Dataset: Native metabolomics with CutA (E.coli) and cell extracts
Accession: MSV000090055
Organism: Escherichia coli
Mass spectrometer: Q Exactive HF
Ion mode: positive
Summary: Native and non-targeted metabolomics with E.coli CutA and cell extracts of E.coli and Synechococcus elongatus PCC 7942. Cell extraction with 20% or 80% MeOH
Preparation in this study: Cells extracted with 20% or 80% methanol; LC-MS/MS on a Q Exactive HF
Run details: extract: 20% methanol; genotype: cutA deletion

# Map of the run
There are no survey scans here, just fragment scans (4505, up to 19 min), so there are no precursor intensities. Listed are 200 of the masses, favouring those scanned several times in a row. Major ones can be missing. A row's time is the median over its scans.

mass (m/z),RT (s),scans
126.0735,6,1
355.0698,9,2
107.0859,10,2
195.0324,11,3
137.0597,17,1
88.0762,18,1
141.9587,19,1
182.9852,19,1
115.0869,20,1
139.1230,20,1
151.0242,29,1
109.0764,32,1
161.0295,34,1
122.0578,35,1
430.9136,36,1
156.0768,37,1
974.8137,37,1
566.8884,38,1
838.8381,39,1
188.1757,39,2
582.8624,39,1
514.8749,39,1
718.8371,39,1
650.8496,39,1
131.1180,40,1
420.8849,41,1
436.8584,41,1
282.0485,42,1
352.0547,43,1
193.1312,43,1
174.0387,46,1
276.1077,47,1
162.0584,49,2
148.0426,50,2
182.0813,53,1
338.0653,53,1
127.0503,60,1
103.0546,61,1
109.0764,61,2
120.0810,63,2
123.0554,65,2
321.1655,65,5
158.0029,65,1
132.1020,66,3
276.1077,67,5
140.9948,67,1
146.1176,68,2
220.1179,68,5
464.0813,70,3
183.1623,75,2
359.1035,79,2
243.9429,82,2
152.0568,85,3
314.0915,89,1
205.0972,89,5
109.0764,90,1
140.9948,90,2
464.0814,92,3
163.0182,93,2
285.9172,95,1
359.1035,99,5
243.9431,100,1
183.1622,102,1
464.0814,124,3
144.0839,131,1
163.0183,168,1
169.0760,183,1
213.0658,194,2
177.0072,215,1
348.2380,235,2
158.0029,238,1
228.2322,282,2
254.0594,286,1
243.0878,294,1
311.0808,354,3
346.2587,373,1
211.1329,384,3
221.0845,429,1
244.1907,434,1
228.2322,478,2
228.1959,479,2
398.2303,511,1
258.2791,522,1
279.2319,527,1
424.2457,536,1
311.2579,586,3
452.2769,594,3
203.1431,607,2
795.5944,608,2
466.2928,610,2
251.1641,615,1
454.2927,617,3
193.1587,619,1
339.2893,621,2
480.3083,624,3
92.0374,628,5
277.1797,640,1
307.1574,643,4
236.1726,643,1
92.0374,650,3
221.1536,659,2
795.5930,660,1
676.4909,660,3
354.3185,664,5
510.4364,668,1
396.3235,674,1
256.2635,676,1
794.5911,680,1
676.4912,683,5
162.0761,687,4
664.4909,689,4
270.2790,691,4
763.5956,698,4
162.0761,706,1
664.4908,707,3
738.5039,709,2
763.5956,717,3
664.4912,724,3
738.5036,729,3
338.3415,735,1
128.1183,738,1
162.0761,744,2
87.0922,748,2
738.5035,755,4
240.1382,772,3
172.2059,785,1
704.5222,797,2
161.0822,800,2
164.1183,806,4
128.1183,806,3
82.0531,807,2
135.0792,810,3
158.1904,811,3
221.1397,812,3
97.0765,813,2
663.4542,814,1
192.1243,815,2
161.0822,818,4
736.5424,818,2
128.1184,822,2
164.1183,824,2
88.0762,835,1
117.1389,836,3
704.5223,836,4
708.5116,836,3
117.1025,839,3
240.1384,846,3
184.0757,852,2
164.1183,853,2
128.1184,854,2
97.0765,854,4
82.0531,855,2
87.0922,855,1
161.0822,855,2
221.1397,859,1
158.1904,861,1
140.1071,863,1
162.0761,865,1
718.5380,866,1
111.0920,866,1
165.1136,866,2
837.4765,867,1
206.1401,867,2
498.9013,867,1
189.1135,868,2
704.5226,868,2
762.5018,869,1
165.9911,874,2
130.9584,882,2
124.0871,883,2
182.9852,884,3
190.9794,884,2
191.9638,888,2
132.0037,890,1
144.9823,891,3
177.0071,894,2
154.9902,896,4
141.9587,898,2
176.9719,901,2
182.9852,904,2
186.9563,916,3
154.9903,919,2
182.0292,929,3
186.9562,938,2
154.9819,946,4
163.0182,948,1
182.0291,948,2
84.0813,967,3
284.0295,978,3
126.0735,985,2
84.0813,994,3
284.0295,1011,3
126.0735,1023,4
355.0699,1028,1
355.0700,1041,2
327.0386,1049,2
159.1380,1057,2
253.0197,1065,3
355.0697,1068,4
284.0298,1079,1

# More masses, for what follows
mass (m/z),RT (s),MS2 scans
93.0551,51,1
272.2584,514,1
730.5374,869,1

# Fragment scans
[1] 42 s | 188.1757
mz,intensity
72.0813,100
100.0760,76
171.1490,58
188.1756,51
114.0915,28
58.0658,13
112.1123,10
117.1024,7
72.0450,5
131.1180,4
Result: [M+H]+ of C9H21N3O: N8-Acetylspermidine, CC(=O)NCCCCNCCCN.
Annotated peaks:
m/z 188.1756 C9H22N3O+ (precursor)
m/z 171.1490 C9H19N2O+ loss of NH3
m/z 131.1180 C6H15N2O+ loss of C3H7N
m/z 117.1024 C5H13N2O+ loss of C4H9N
m/z 114.0915 C6H12NO+ loss of C3H10N2
m/z 112.1123 C7H14N+ loss of C2H8N2O
m/z 100.0760 C5H10NO+ loss of C4H12N2
m/z 72.0813 C4H10N+
m/z 72.0450 C3H6NO+
m/z 58.0658 C3H8N+
Structure candidates for C9H21N3O [M+H]+, most likely first:
0.95 N8-Acetylspermidine, CC(=O)NCCCCNCCCN
0.05 other

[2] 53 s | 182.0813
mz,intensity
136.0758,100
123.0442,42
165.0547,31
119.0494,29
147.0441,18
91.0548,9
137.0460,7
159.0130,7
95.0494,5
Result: Neutral formula C9H11NO3 ([M+H]+); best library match Tyrosine, SMILES c1cc(O)ccc1CC(N)C(=O)O.
Annotated peaks:
m/z 165.0547 C9H9O3+ loss of NH3
m/z 147.0441 C9H7O2+ loss of H2O + NH3
m/z 136.0758 C8H10NO+ loss of CH2O2
m/z 123.0442 C7H7O2+ loss of C2H5NO
m/z 119.0494 C8H7O+ loss of CH5NO2
m/z 95.0494 C6H7O+ loss of C3H5NO2
m/z 91.0548 C7H7+ loss of C2H5NO3

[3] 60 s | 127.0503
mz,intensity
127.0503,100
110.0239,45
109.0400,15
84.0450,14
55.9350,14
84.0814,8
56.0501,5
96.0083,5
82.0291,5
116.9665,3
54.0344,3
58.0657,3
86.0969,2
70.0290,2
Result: Level 3: C5H6N2O2 | [M+H]+ | Thymine or isomer | O=c1[nH]cc(C)c(=O)[nH]1.
Annotated peaks:
m/z 127.0503 C5H7N2O2+ (precursor)
m/z 110.0239 C5H4NO2+ loss of NH3
m/z 109.0400 C5H5N2O+ loss of H2O
m/z 84.0450 C4H6NO+ loss of HNCO
m/z 82.0291 C4H4NO+ loss of CH3NO
m/z 56.0501 C3H6N+ loss of C2HNO2
m/z 54.0344 C3H4N+ loss of C2H3NO2

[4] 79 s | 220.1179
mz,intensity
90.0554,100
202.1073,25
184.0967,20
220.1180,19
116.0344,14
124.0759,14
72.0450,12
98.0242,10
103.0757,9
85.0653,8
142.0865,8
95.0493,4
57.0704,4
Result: [M+H]+ of pantothenic acid (C9H17NO5); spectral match. OC(=O)CCNC(=O)C(O)C(C)(C)CO.
Annotated peaks:
m/z 220.1180 C9H18NO5+ (precursor)
m/z 202.1073 C9H16NO4+ loss of H2O
m/z 184.0967 C9H14NO3+ loss of 2 H2O
m/z 142.0865 C7H12NO2+ loss of C2H6O3
m/z 124.0759 C7H10NO+
m/z 116.0344 C4H6NO3+
m/z 103.0757 C5H11O2+
m/z 98.0242 C4H4NO2+
m/z 95.0493 C6H7O+
m/z 90.0554 C3H8NO2+
m/z 85.0653 C5H9O+
m/z 72.0450 C3H6NO+
m/z 57.0704 C4H9+

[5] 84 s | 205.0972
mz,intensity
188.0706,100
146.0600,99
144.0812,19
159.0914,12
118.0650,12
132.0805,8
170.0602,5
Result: Putatively Tryptophan (C11H12N2O2, [M+H]+): NC(Cc1c[nH]c2ccccc12)C(=O)O Ambiguous: O=C(O)CNCc1c[nH]c2ccccc12 fits too.
Annotated peaks:
m/z 188.0706 C11H10NO2+ loss of NH3
m/z 170.0602 C11H8NO+ loss of H2O + NH3
m/z 159.0914 C10H11N2+ loss of CH2O2
m/z 146.0600 C9H8NO+ loss of C2H5NO
m/z 144.0812 C10H10N+ loss of CH3NO2
m/z 132.0805 C9H10N+ loss of C2H3NO2
m/z 118.0650 C8H8N+ loss of C3H5NO2

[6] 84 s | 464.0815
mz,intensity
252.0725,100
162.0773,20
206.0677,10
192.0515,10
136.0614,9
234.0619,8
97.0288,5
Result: 2-[[9-[(2S,3S,4R,5R)-3,4-dihydroxy-5-(phosphonooxymethyl)oxolan-2-yl]purin-6-yl]amino]butanedioic acid, C14H18N5O11P, [M+H]+, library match (level 2). SMILES O=C(O)CC(Nc1ncnc2c1ncn2C1OC(COP(=O)(O)O)C(O)C1O)C(=O)O.
Annotated peaks:
m/z 206.0677 C8H8N5O2+
m/z 97.0288 C5H5O2+

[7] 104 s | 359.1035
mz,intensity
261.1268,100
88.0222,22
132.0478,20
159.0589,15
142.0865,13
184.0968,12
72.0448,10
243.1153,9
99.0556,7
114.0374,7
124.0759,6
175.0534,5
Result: Likely Phosphopantetheine, CC(C)(COP(=O)(O)O)C(O)C(=O)NCCC(=O)NCCS (C11H23N2O7PS, [M+H]+).
Annotated peaks:
m/z 261.1268 C11H21N2O3S+ loss of H3PO4
m/z 184.0968 C9H14NO3+
m/z 175.0534 C6H11N2O2S+
m/z 159.0589 C6H11N2OS+
m/z 142.0865 C7H12NO2+
m/z 132.0478 C5H10NOS+
m/z 124.0759 C7H10NO+
m/z 114.0374 C5H8NS+
m/z 99.0556 C4H7N2O+
m/z 88.0222 C3H6NS+
m/z 72.0448 C3H6NO+
Structure candidates for C11H23N2O7PS [M+H]+, most likely first:
0.80 Phosphopantetheine, CC(C)(COP(=O)(O)O)C(O)C(=O)NCCC(=O)NCCS
0.20 other

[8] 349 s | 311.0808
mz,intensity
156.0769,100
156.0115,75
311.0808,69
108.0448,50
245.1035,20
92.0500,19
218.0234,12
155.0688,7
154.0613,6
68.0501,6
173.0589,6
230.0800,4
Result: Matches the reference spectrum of Sulfadimethoxine. Formula C12H14N4O4S, ion [M+H]+, structure COc1cc(NS(=O)(=O)c2ccc(N)cc2)nc(OC)n1. Ambiguous: Sulfadoxine (COc1ncnc(NS(=O)(=O)c2ccc(N)cc2)c1OC) fits too.
Annotated peaks:
m/z 311.0808 C12H15N4O4S+ (precursor)
m/z 245.1035 C12H13N4O2+ loss of H2O2S
m/z 218.0234 C6H8N3O4S+ loss of C6H7N
m/z 156.0769 C6H10N3O2+
m/z 156.0115 C6H6NO2S+
m/z 154.0613 C6H8N3O2+
m/z 108.0448 C6H6NO+
m/z 92.0500 C6H6N+
m/z 68.0501 C4H6N+

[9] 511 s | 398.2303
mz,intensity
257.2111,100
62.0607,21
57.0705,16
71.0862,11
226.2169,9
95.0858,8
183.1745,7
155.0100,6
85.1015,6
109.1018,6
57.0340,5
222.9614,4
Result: [M+H]+ of LPE 12:0, C17H36NO7P (rule-based lipid annotation). The spectrum gives chain length, not branching or attachment site.
Annotated peaks:
m/z 257.2111 C15H29O3+
m/z 226.2169 C14H28NO+
m/z 183.1745 C12H23O+
m/z 155.0100 C3H8O5P+
m/z 109.1018 C8H13+
m/z 95.0858 C7H11+
m/z 85.1015 C6H13+
m/z 71.0862 C5H11+
m/z 62.0607 C2H8NO+
m/z 57.0705 C4H9+
m/z 57.0340 C3H5O+

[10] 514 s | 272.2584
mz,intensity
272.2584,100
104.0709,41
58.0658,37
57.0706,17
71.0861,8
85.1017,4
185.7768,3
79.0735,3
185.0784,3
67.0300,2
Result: Likely 2-(Dodecyldimethylammonio)acetate, CCCCCCCCCCCC[N+](C)(C)CC(=O)[O-] or a close isomer (C16H33NO2, [M+H]+).
Annotated peaks:
m/z 272.2584 C16H34NO2+ (precursor)
m/z 104.0709 C4H10NO2+
m/z 85.1017 C6H13+
m/z 71.0861 C5H11+
m/z 58.0658 C3H8N+
m/z 57.0706 C4H9+

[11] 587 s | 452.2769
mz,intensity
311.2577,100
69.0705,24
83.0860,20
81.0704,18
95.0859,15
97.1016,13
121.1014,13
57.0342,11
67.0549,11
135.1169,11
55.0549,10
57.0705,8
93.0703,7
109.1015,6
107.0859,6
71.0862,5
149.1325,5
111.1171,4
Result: Level 3: LPE 16:1 | C21H42NO7P | [M+H]+.
Annotated peaks:
m/z 149.1325 C11H17+
m/z 135.1169 C10H15+
m/z 121.1014 C9H13+
m/z 111.1171 C8H15+
m/z 109.1015 C8H13+
m/z 107.0859 C8H11+
m/z 97.1016 C7H13+
m/z 95.0859 C7H11+
m/z 93.0703 C7H9+
m/z 83.0860 C6H11+
m/z 81.0704 C6H9+
m/z 71.0862 C5H11+
m/z 69.0705 C5H9+
m/z 67.0549 C5H7+
m/z 57.0705 C4H9+
m/z 57.0342 C3H5O+
m/z 55.0549 C4H7+

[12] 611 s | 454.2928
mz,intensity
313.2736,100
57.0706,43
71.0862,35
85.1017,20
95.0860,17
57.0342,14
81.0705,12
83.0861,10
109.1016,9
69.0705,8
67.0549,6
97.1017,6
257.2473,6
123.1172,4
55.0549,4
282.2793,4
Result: LPE 16:0, C21H44NO7P, [M+H]+; lysophosphatidylethanolamine by its class-specific fragments. Branching and the place of the chain on the backbone are not determined.
Annotated peaks:
m/z 313.2736 C19H37O3+
m/z 282.2793 C18H36NO+
m/z 257.2473 C16H33O2+
m/z 123.1172 C9H15+
m/z 109.1016 C8H13+
m/z 97.1017 C7H13+
m/z 95.0860 C7H11+
m/z 85.1017 C6H13+
m/z 83.0861 C6H11+
m/z 81.0705 C6H9+
m/z 71.0862 C5H11+
m/z 69.0705 C5H9+
m/z 67.0549 C5H7+
m/z 57.0706 C4H9+
m/z 57.0342 C3H5O+
m/z 55.0549 C4H7+

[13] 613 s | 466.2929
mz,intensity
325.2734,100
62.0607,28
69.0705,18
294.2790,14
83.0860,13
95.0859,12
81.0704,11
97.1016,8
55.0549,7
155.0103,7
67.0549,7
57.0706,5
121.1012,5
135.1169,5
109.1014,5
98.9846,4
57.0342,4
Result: Fragments are those of a lysophosphatidylethanolamine. Mass fits LPE 17:1, C22H44NO7P, as [M+H]+.
Annotated peaks:
m/z 325.2734 C20H37O3+
m/z 294.2790 C19H36NO+
m/z 155.0103 C3H8O5P+
m/z 135.1169 C10H15+
m/z 121.1012 C9H13+
m/z 109.1014 C8H13+
m/z 98.9846 H4O4P+
m/z 97.1016 C7H13+
m/z 95.0859 C7H11+
m/z 83.0860 C6H11+
m/z 81.0704 C6H9+
m/z 69.0705 C5H9+
m/z 67.0549 C5H7+
m/z 62.0607 C2H8NO+
m/z 57.0706 C4H9+
m/z 57.0342 C3H5O+
m/z 55.0549 C4H7+

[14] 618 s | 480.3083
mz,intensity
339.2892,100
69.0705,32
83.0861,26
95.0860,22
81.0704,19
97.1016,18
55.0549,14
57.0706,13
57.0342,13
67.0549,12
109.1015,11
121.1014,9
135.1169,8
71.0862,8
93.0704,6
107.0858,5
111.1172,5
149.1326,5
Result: Fragments are those of a lysophosphatidylethanolamine. Mass fits LPE 18:1, C23H46NO7P, as [M+H]+.
Annotated peaks:
m/z 339.2892 C21H39O3+
m/z 149.1326 C11H17+
m/z 135.1169 C10H15+
m/z 121.1014 C9H13+
m/z 111.1172 C8H15+
m/z 109.1015 C8H13+
m/z 107.0858 C8H11+
m/z 97.1016 C7H13+
m/z 95.0860 C7H11+
m/z 93.0704 C7H9+
m/z 83.0861 C6H11+
m/z 81.0704 C6H9+
m/z 71.0862 C5H11+
m/z 69.0705 C5H9+
m/z 67.0549 C5H7+
m/z 57.0706 C4H9+
m/z 57.0342 C3H5O+
m/z 55.0549 C4H7+

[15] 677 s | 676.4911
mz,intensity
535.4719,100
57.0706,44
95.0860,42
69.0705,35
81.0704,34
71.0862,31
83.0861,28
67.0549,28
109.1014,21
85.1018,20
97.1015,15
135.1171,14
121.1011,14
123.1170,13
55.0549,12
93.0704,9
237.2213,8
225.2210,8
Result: Lipid: PE 31:1 (C36H70NO8P, [M+H]+).
Annotated peaks:
m/z 535.4719 C34H63O4+
m/z 237.2213 C16H29O+
m/z 225.2210 C15H29O+
m/z 135.1171 C10H15+
m/z 123.1170 C9H15+
m/z 121.1011 C9H13+
m/z 109.1014 C8H13+
m/z 97.1015 C7H13+
m/z 95.0860 C7H11+
m/z 93.0704 C7H9+
m/z 85.1018 C6H13+
m/z 83.0861 C6H11+
m/z 81.0704 C6H9+
m/z 71.0862 C5H11+
m/z 69.0705 C5H9+
m/z 67.0549 C5H7+
m/z 57.0706 C4H9+
m/z 55.0549 C4H7+

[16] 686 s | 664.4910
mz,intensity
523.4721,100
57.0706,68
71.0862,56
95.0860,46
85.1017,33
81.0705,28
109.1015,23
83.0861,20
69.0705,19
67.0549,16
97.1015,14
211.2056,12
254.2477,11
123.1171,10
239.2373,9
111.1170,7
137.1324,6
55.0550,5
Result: Level 3: PE 30:0 | C35H70NO8P | [M+H]+.
Annotated peaks:
m/z 523.4721 C33H63O4+
m/z 254.2477 C16H32NO+
m/z 239.2373 C16H31O+
m/z 211.2056 C14H27O+
m/z 137.1324 C10H17+
m/z 123.1171 C9H15+
m/z 111.1170 C8H15+
m/z 109.1015 C8H13+
m/z 97.1015 C7H13+
m/z 95.0860 C7H11+
m/z 85.1017 C6H13+
m/z 83.0861 C6H11+
m/z 81.0705 C6H9+
m/z 71.0862 C5H11+
m/z 69.0705 C5H9+
m/z 67.0549 C5H7+
m/z 57.0706 C4H9+
m/z 55.0550 C4H7+

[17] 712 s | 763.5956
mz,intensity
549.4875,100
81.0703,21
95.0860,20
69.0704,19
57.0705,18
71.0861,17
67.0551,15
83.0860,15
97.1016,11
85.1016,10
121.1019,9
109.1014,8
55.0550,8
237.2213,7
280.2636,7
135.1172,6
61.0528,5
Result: Tentatively the lipid PE 36:1 (C41H80NO8P, [M+NH4]+).
Annotated peaks:
m/z 549.4875 C35H65O4+
m/z 280.2636 C18H34NO+
m/z 237.2213 C16H29O+
m/z 135.1172 C10H15+
m/z 121.1019 C9H13+
m/z 109.1014 C8H13+
m/z 97.1016 C7H13+
m/z 95.0860 C7H11+
m/z 85.1016 C6H13+
m/z 83.0860 C6H11+
m/z 81.0703 C6H9+
m/z 71.0861 C5H11+
m/z 69.0704 C5H9+
m/z 67.0551 C5H7+
m/z 57.0705 C4H9+
m/z 55.0550 C4H7+

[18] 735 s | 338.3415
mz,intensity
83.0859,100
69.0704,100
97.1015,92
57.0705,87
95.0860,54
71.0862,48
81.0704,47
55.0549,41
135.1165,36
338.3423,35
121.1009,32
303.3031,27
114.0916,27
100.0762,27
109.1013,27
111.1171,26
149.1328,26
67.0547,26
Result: Likely the lipid FA 22:1 amide (C22H43NO, [M+H]+).
Annotated peaks:
m/z 338.3423 C22H44NO+ (precursor)
m/z 149.1328 C11H17+
m/z 135.1165 C10H15+
m/z 121.1009 C9H13+
m/z 114.0916 C6H12NO+
m/z 111.1171 C8H15+
m/z 109.1013 C8H13+
m/z 100.0762 C5H10NO+
m/z 97.1015 C7H13+
m/z 95.0860 C7H11+
m/z 83.0859 C6H11+
m/z 81.0704 C6H9+
m/z 71.0862 C5H11+
m/z 69.0704 C5H9+
m/z 67.0547 C5H7+
m/z 57.0705 C4H9+
m/z 55.0549 C4H7+

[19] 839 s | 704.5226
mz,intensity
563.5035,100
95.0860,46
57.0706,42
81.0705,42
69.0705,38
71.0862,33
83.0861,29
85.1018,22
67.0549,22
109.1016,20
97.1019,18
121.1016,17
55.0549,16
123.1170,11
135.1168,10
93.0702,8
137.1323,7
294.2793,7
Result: [M+H]+ of PE 33:1, C38H74NO8P (rule-based lipid annotation).
Annotated peaks:
m/z 563.5035 C36H67O4+
m/z 294.2793 C19H36NO+
m/z 137.1323 C10H17+
m/z 135.1168 C10H15+
m/z 123.1170 C9H15+
m/z 121.1016 C9H13+
m/z 109.1016 C8H13+
m/z 97.1019 C7H13+
m/z 95.0860 C7H11+
m/z 93.0702 C7H9+
m/z 85.1018 C6H13+
m/z 83.0861 C6H11+
m/z 81.0705 C6H9+
m/z 71.0862 C5H11+
m/z 69.0705 C5H9+
m/z 67.0549 C5H7+
m/z 57.0706 C4H9+
m/z 55.0549 C4H7+

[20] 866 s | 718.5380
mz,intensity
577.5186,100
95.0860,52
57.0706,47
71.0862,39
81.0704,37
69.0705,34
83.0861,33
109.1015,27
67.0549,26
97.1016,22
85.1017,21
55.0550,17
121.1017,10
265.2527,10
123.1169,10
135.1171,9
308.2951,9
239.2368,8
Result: phosphatidylethanolamine; PE 34:1; C39H76NO8P; [M+H]+. Sum composition; the individual chains are not resolved.
Annotated peaks:
m/z 577.5186 C37H69O4+
m/z 308.2951 C20H38NO+
m/z 265.2527 C18H33O+
m/z 239.2368 C16H31O+
m/z 135.1171 C10H15+
m/z 123.1169 C9H15+
m/z 121.1017 C9H13+
m/z 109.1015 C8H13+
m/z 97.1016 C7H13+
m/z 95.0860 C7H11+
m/z 85.1017 C6H13+
m/z 83.0861 C6H11+
m/z 81.0704 C6H9+
m/z 71.0862 C5H11+
m/z 69.0705 C5H9+
m/z 67.0549 C5H7+
m/z 57.0706 C4H9+
m/z 55.0550 C4H7+

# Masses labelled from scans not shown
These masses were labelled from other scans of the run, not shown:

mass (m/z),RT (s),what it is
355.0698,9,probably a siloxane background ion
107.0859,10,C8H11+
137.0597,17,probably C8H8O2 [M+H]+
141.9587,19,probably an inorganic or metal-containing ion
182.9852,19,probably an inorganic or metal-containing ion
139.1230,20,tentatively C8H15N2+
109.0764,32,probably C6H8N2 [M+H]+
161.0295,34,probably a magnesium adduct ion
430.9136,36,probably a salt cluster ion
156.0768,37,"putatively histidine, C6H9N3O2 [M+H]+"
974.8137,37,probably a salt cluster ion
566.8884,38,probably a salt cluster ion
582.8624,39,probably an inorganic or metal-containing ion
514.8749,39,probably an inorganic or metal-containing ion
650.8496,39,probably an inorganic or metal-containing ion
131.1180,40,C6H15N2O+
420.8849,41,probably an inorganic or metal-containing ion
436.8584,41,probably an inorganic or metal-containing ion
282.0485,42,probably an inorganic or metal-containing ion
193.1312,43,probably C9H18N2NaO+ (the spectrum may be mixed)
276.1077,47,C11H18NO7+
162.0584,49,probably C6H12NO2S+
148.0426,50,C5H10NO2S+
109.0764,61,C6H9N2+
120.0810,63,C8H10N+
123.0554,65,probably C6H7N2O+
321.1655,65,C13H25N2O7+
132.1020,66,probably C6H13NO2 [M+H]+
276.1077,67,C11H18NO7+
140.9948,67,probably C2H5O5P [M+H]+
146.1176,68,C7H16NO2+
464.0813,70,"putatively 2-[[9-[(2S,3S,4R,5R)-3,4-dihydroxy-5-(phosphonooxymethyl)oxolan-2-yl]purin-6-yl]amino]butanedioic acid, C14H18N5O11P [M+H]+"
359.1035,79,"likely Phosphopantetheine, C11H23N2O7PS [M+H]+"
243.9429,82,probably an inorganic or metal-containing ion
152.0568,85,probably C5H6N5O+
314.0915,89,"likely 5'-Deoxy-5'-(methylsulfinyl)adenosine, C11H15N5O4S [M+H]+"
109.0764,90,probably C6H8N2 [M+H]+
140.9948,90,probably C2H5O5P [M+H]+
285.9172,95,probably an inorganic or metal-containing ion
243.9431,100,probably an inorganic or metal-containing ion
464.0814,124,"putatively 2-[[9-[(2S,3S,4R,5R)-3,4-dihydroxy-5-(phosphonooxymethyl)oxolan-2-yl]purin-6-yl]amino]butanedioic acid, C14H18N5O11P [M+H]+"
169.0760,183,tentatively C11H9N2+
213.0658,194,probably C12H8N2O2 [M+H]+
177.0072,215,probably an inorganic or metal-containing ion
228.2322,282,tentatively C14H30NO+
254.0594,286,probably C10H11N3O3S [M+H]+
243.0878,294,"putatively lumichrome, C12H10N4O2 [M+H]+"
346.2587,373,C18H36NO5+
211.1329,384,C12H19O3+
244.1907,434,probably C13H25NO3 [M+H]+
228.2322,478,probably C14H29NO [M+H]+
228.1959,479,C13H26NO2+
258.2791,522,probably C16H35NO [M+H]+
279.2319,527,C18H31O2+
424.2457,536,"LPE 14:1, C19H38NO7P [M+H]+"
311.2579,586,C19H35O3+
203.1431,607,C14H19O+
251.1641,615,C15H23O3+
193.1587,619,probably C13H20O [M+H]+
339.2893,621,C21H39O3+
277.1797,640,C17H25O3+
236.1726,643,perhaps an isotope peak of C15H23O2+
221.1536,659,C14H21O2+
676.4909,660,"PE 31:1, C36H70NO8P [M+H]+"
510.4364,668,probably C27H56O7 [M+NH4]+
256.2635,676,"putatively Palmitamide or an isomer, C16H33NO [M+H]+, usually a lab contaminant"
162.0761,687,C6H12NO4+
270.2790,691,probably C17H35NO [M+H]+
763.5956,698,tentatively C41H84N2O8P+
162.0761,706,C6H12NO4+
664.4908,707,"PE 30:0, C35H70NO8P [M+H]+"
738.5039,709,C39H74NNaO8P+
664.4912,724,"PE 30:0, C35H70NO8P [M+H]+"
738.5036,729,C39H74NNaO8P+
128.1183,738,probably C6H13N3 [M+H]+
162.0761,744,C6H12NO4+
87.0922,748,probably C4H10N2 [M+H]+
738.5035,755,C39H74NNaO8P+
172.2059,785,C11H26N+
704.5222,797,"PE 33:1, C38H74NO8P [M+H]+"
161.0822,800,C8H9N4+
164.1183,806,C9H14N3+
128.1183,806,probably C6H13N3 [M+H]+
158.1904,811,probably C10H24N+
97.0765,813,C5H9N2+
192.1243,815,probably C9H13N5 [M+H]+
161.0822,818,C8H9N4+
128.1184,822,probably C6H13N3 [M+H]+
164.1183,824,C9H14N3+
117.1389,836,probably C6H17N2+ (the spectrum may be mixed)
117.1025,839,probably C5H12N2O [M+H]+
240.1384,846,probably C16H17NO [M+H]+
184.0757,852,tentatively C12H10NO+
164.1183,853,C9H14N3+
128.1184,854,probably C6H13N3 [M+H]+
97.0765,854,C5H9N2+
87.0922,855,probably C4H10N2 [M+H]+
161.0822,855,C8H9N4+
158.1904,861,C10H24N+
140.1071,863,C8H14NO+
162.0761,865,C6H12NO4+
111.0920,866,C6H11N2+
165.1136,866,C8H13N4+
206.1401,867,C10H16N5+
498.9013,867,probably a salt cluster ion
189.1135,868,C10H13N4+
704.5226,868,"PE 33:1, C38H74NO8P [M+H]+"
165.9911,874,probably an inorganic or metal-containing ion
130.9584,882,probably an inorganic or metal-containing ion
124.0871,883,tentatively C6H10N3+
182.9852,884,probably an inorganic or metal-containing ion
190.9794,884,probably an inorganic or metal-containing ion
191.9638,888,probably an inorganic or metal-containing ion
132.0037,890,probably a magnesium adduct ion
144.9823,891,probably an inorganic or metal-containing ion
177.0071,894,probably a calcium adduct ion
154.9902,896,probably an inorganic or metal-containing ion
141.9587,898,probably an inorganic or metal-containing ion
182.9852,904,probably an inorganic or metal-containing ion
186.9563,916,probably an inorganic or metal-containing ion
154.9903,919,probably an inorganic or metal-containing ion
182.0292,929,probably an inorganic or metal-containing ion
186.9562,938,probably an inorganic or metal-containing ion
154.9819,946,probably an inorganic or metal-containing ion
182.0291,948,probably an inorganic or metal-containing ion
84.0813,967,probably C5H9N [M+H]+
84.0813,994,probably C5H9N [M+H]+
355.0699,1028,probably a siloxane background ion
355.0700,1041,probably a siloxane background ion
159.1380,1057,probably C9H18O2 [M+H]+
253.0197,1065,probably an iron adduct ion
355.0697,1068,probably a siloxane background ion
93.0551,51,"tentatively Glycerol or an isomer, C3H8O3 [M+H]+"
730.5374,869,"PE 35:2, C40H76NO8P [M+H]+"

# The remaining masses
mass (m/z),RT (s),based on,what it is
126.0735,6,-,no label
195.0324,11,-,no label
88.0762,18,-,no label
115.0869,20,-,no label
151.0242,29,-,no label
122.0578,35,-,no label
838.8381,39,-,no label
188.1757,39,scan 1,"N8-Acetylspermidine, C9H21N3O [M+H]+"
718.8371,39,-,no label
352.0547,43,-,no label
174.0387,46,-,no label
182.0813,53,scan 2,"putatively Tyrosine, C9H11NO3 [M+H]+"
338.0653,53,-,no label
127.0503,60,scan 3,"tentatively Thymine or an isomer, C5H6N2O2 [M+H]+"
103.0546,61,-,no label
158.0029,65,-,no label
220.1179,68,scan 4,"putatively pantothenic acid, C9H17NO5 [M+H]+"
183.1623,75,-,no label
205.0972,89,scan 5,"putatively Tryptophan or an isomer, C11H12N2O2 [M+H]+"
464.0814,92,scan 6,"putatively 2-[[9-[(2S,3S,4R,5R)-3,4-dihydroxy-5-(phosphonooxymethyl)oxolan-2-yl]purin-6-yl]amino]butanedioic acid, C14H18N5O11P [M+H]+"
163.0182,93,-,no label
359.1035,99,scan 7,"likely Phosphopantetheine, C11H23N2O7PS [M+H]+"
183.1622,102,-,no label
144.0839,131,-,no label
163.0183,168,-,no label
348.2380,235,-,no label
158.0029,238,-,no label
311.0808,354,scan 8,"putatively Sulfadimethoxine or an isomer, C12H14N4O4S [M+H]+, often an added standard"
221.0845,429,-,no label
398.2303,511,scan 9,"LPE 12:0, C17H36NO7P [M+H]+"
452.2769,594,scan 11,"LPE 16:1, C21H42NO7P [M+H]+"
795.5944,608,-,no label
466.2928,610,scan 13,"LPE 17:1, C22H44NO7P [M+H]+"
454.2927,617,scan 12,"LPE 16:0, C21H44NO7P [M+H]+"
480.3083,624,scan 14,"LPE 18:1, C23H46NO7P [M+H]+"
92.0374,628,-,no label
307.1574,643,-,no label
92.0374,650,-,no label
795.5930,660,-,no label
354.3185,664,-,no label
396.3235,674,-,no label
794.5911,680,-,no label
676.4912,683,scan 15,"PE 31:1, C36H70NO8P [M+H]+"
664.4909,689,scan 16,"PE 30:0, C35H70NO8P [M+H]+"
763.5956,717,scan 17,"tentatively PE 36:1, C41H80NO8P [M+NH4]+"
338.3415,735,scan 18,"likely FA 22:1 amide, C22H43NO [M+H]+, usually a lab contaminant"
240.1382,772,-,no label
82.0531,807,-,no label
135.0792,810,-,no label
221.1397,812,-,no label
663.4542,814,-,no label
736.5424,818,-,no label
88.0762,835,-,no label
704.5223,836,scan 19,"PE 33:1, C38H74NO8P [M+H]+"
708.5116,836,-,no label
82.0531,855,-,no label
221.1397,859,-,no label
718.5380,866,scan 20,"PE 34:1, C39H76NO8P [M+H]+"
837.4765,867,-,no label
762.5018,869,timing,probably [M+2Na-H]+ of the molecule that gives 718.5380 (PE 34:1)
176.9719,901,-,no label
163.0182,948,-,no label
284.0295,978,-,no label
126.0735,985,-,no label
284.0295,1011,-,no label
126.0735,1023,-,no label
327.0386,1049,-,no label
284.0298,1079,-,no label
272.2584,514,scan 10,"likely 2-(Dodecyldimethylammonio)acetate or an isomer, C16H33NO2 [M+H]+, usually a lab contaminant"

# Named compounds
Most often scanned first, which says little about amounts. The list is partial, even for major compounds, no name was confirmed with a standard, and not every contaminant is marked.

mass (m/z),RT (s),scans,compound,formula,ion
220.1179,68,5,putatively pantothenic acid,C9H17NO5,[M+H]+
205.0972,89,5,putatively Tryptophan or an isomer,C11H12N2O2,[M+H]+
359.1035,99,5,likely Phosphopantetheine,C11H23N2O7PS,[M+H]+
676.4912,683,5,PE 31:1,C36H70NO8P,[M+H]+
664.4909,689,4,PE 30:0,C35H70NO8P,[M+H]+
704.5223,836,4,PE 33:1,C38H74NO8P,[M+H]+
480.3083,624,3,LPE 18:1,C23H46NO7P,[M+H]+
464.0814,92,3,"putatively 2-[[9-[(2S,3S,4R,5R)-3,4-dihydroxy-5-(phosphonooxymethyl)oxolan-2-yl]purin-6-yl]amino]butanedioic acid",C14H18N5O11P,[M+H]+
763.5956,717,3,tentatively PE 36:1,C41H80NO8P,[M+NH4]+
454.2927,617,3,LPE 16:0,C21H44NO7P,[M+H]+
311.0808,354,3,"putatively Sulfadimethoxine or an isomer, often an added standard",C12H14N4O4S,[M+H]+
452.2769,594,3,LPE 16:1,C21H42NO7P,[M+H]+
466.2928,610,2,LPE 17:1,C22H44NO7P,[M+H]+
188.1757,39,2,N8-Acetylspermidine,C9H21N3O,[M+H]+
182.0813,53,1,putatively Tyrosine,C9H11NO3,[M+H]+
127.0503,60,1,tentatively Thymine or an isomer,C5H6N2O2,[M+H]+
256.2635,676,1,"putatively Palmitamide or an isomer, usually a lab contaminant",C16H33NO,[M+H]+
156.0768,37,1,putatively histidine,C6H9N3O2,[M+H]+
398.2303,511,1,LPE 12:0,C17H36NO7P,[M+H]+
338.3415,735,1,"likely FA 22:1 amide, usually a lab contaminant",C22H43NO,[M+H]+
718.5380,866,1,PE 34:1,C39H76NO8P,[M+H]+
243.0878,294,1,putatively lumichrome,C12H10N4O2,[M+H]+
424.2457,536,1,LPE 14:1,C19H38NO7P,[M+H]+
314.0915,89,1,likely 5'-Deoxy-5'-(methylsulfinyl)adenosine,C11H15N5O4S,[M+H]+
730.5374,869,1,PE 35:2,C40H76NO8P,[M+H]+
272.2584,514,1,"likely 2-(Dodecyldimethylammonio)acetate or an isomer, usually a lab contaminant",C16H33NO2,[M+H]+
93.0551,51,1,tentatively Glycerol or an isomer,C3H8O3,[M+H]+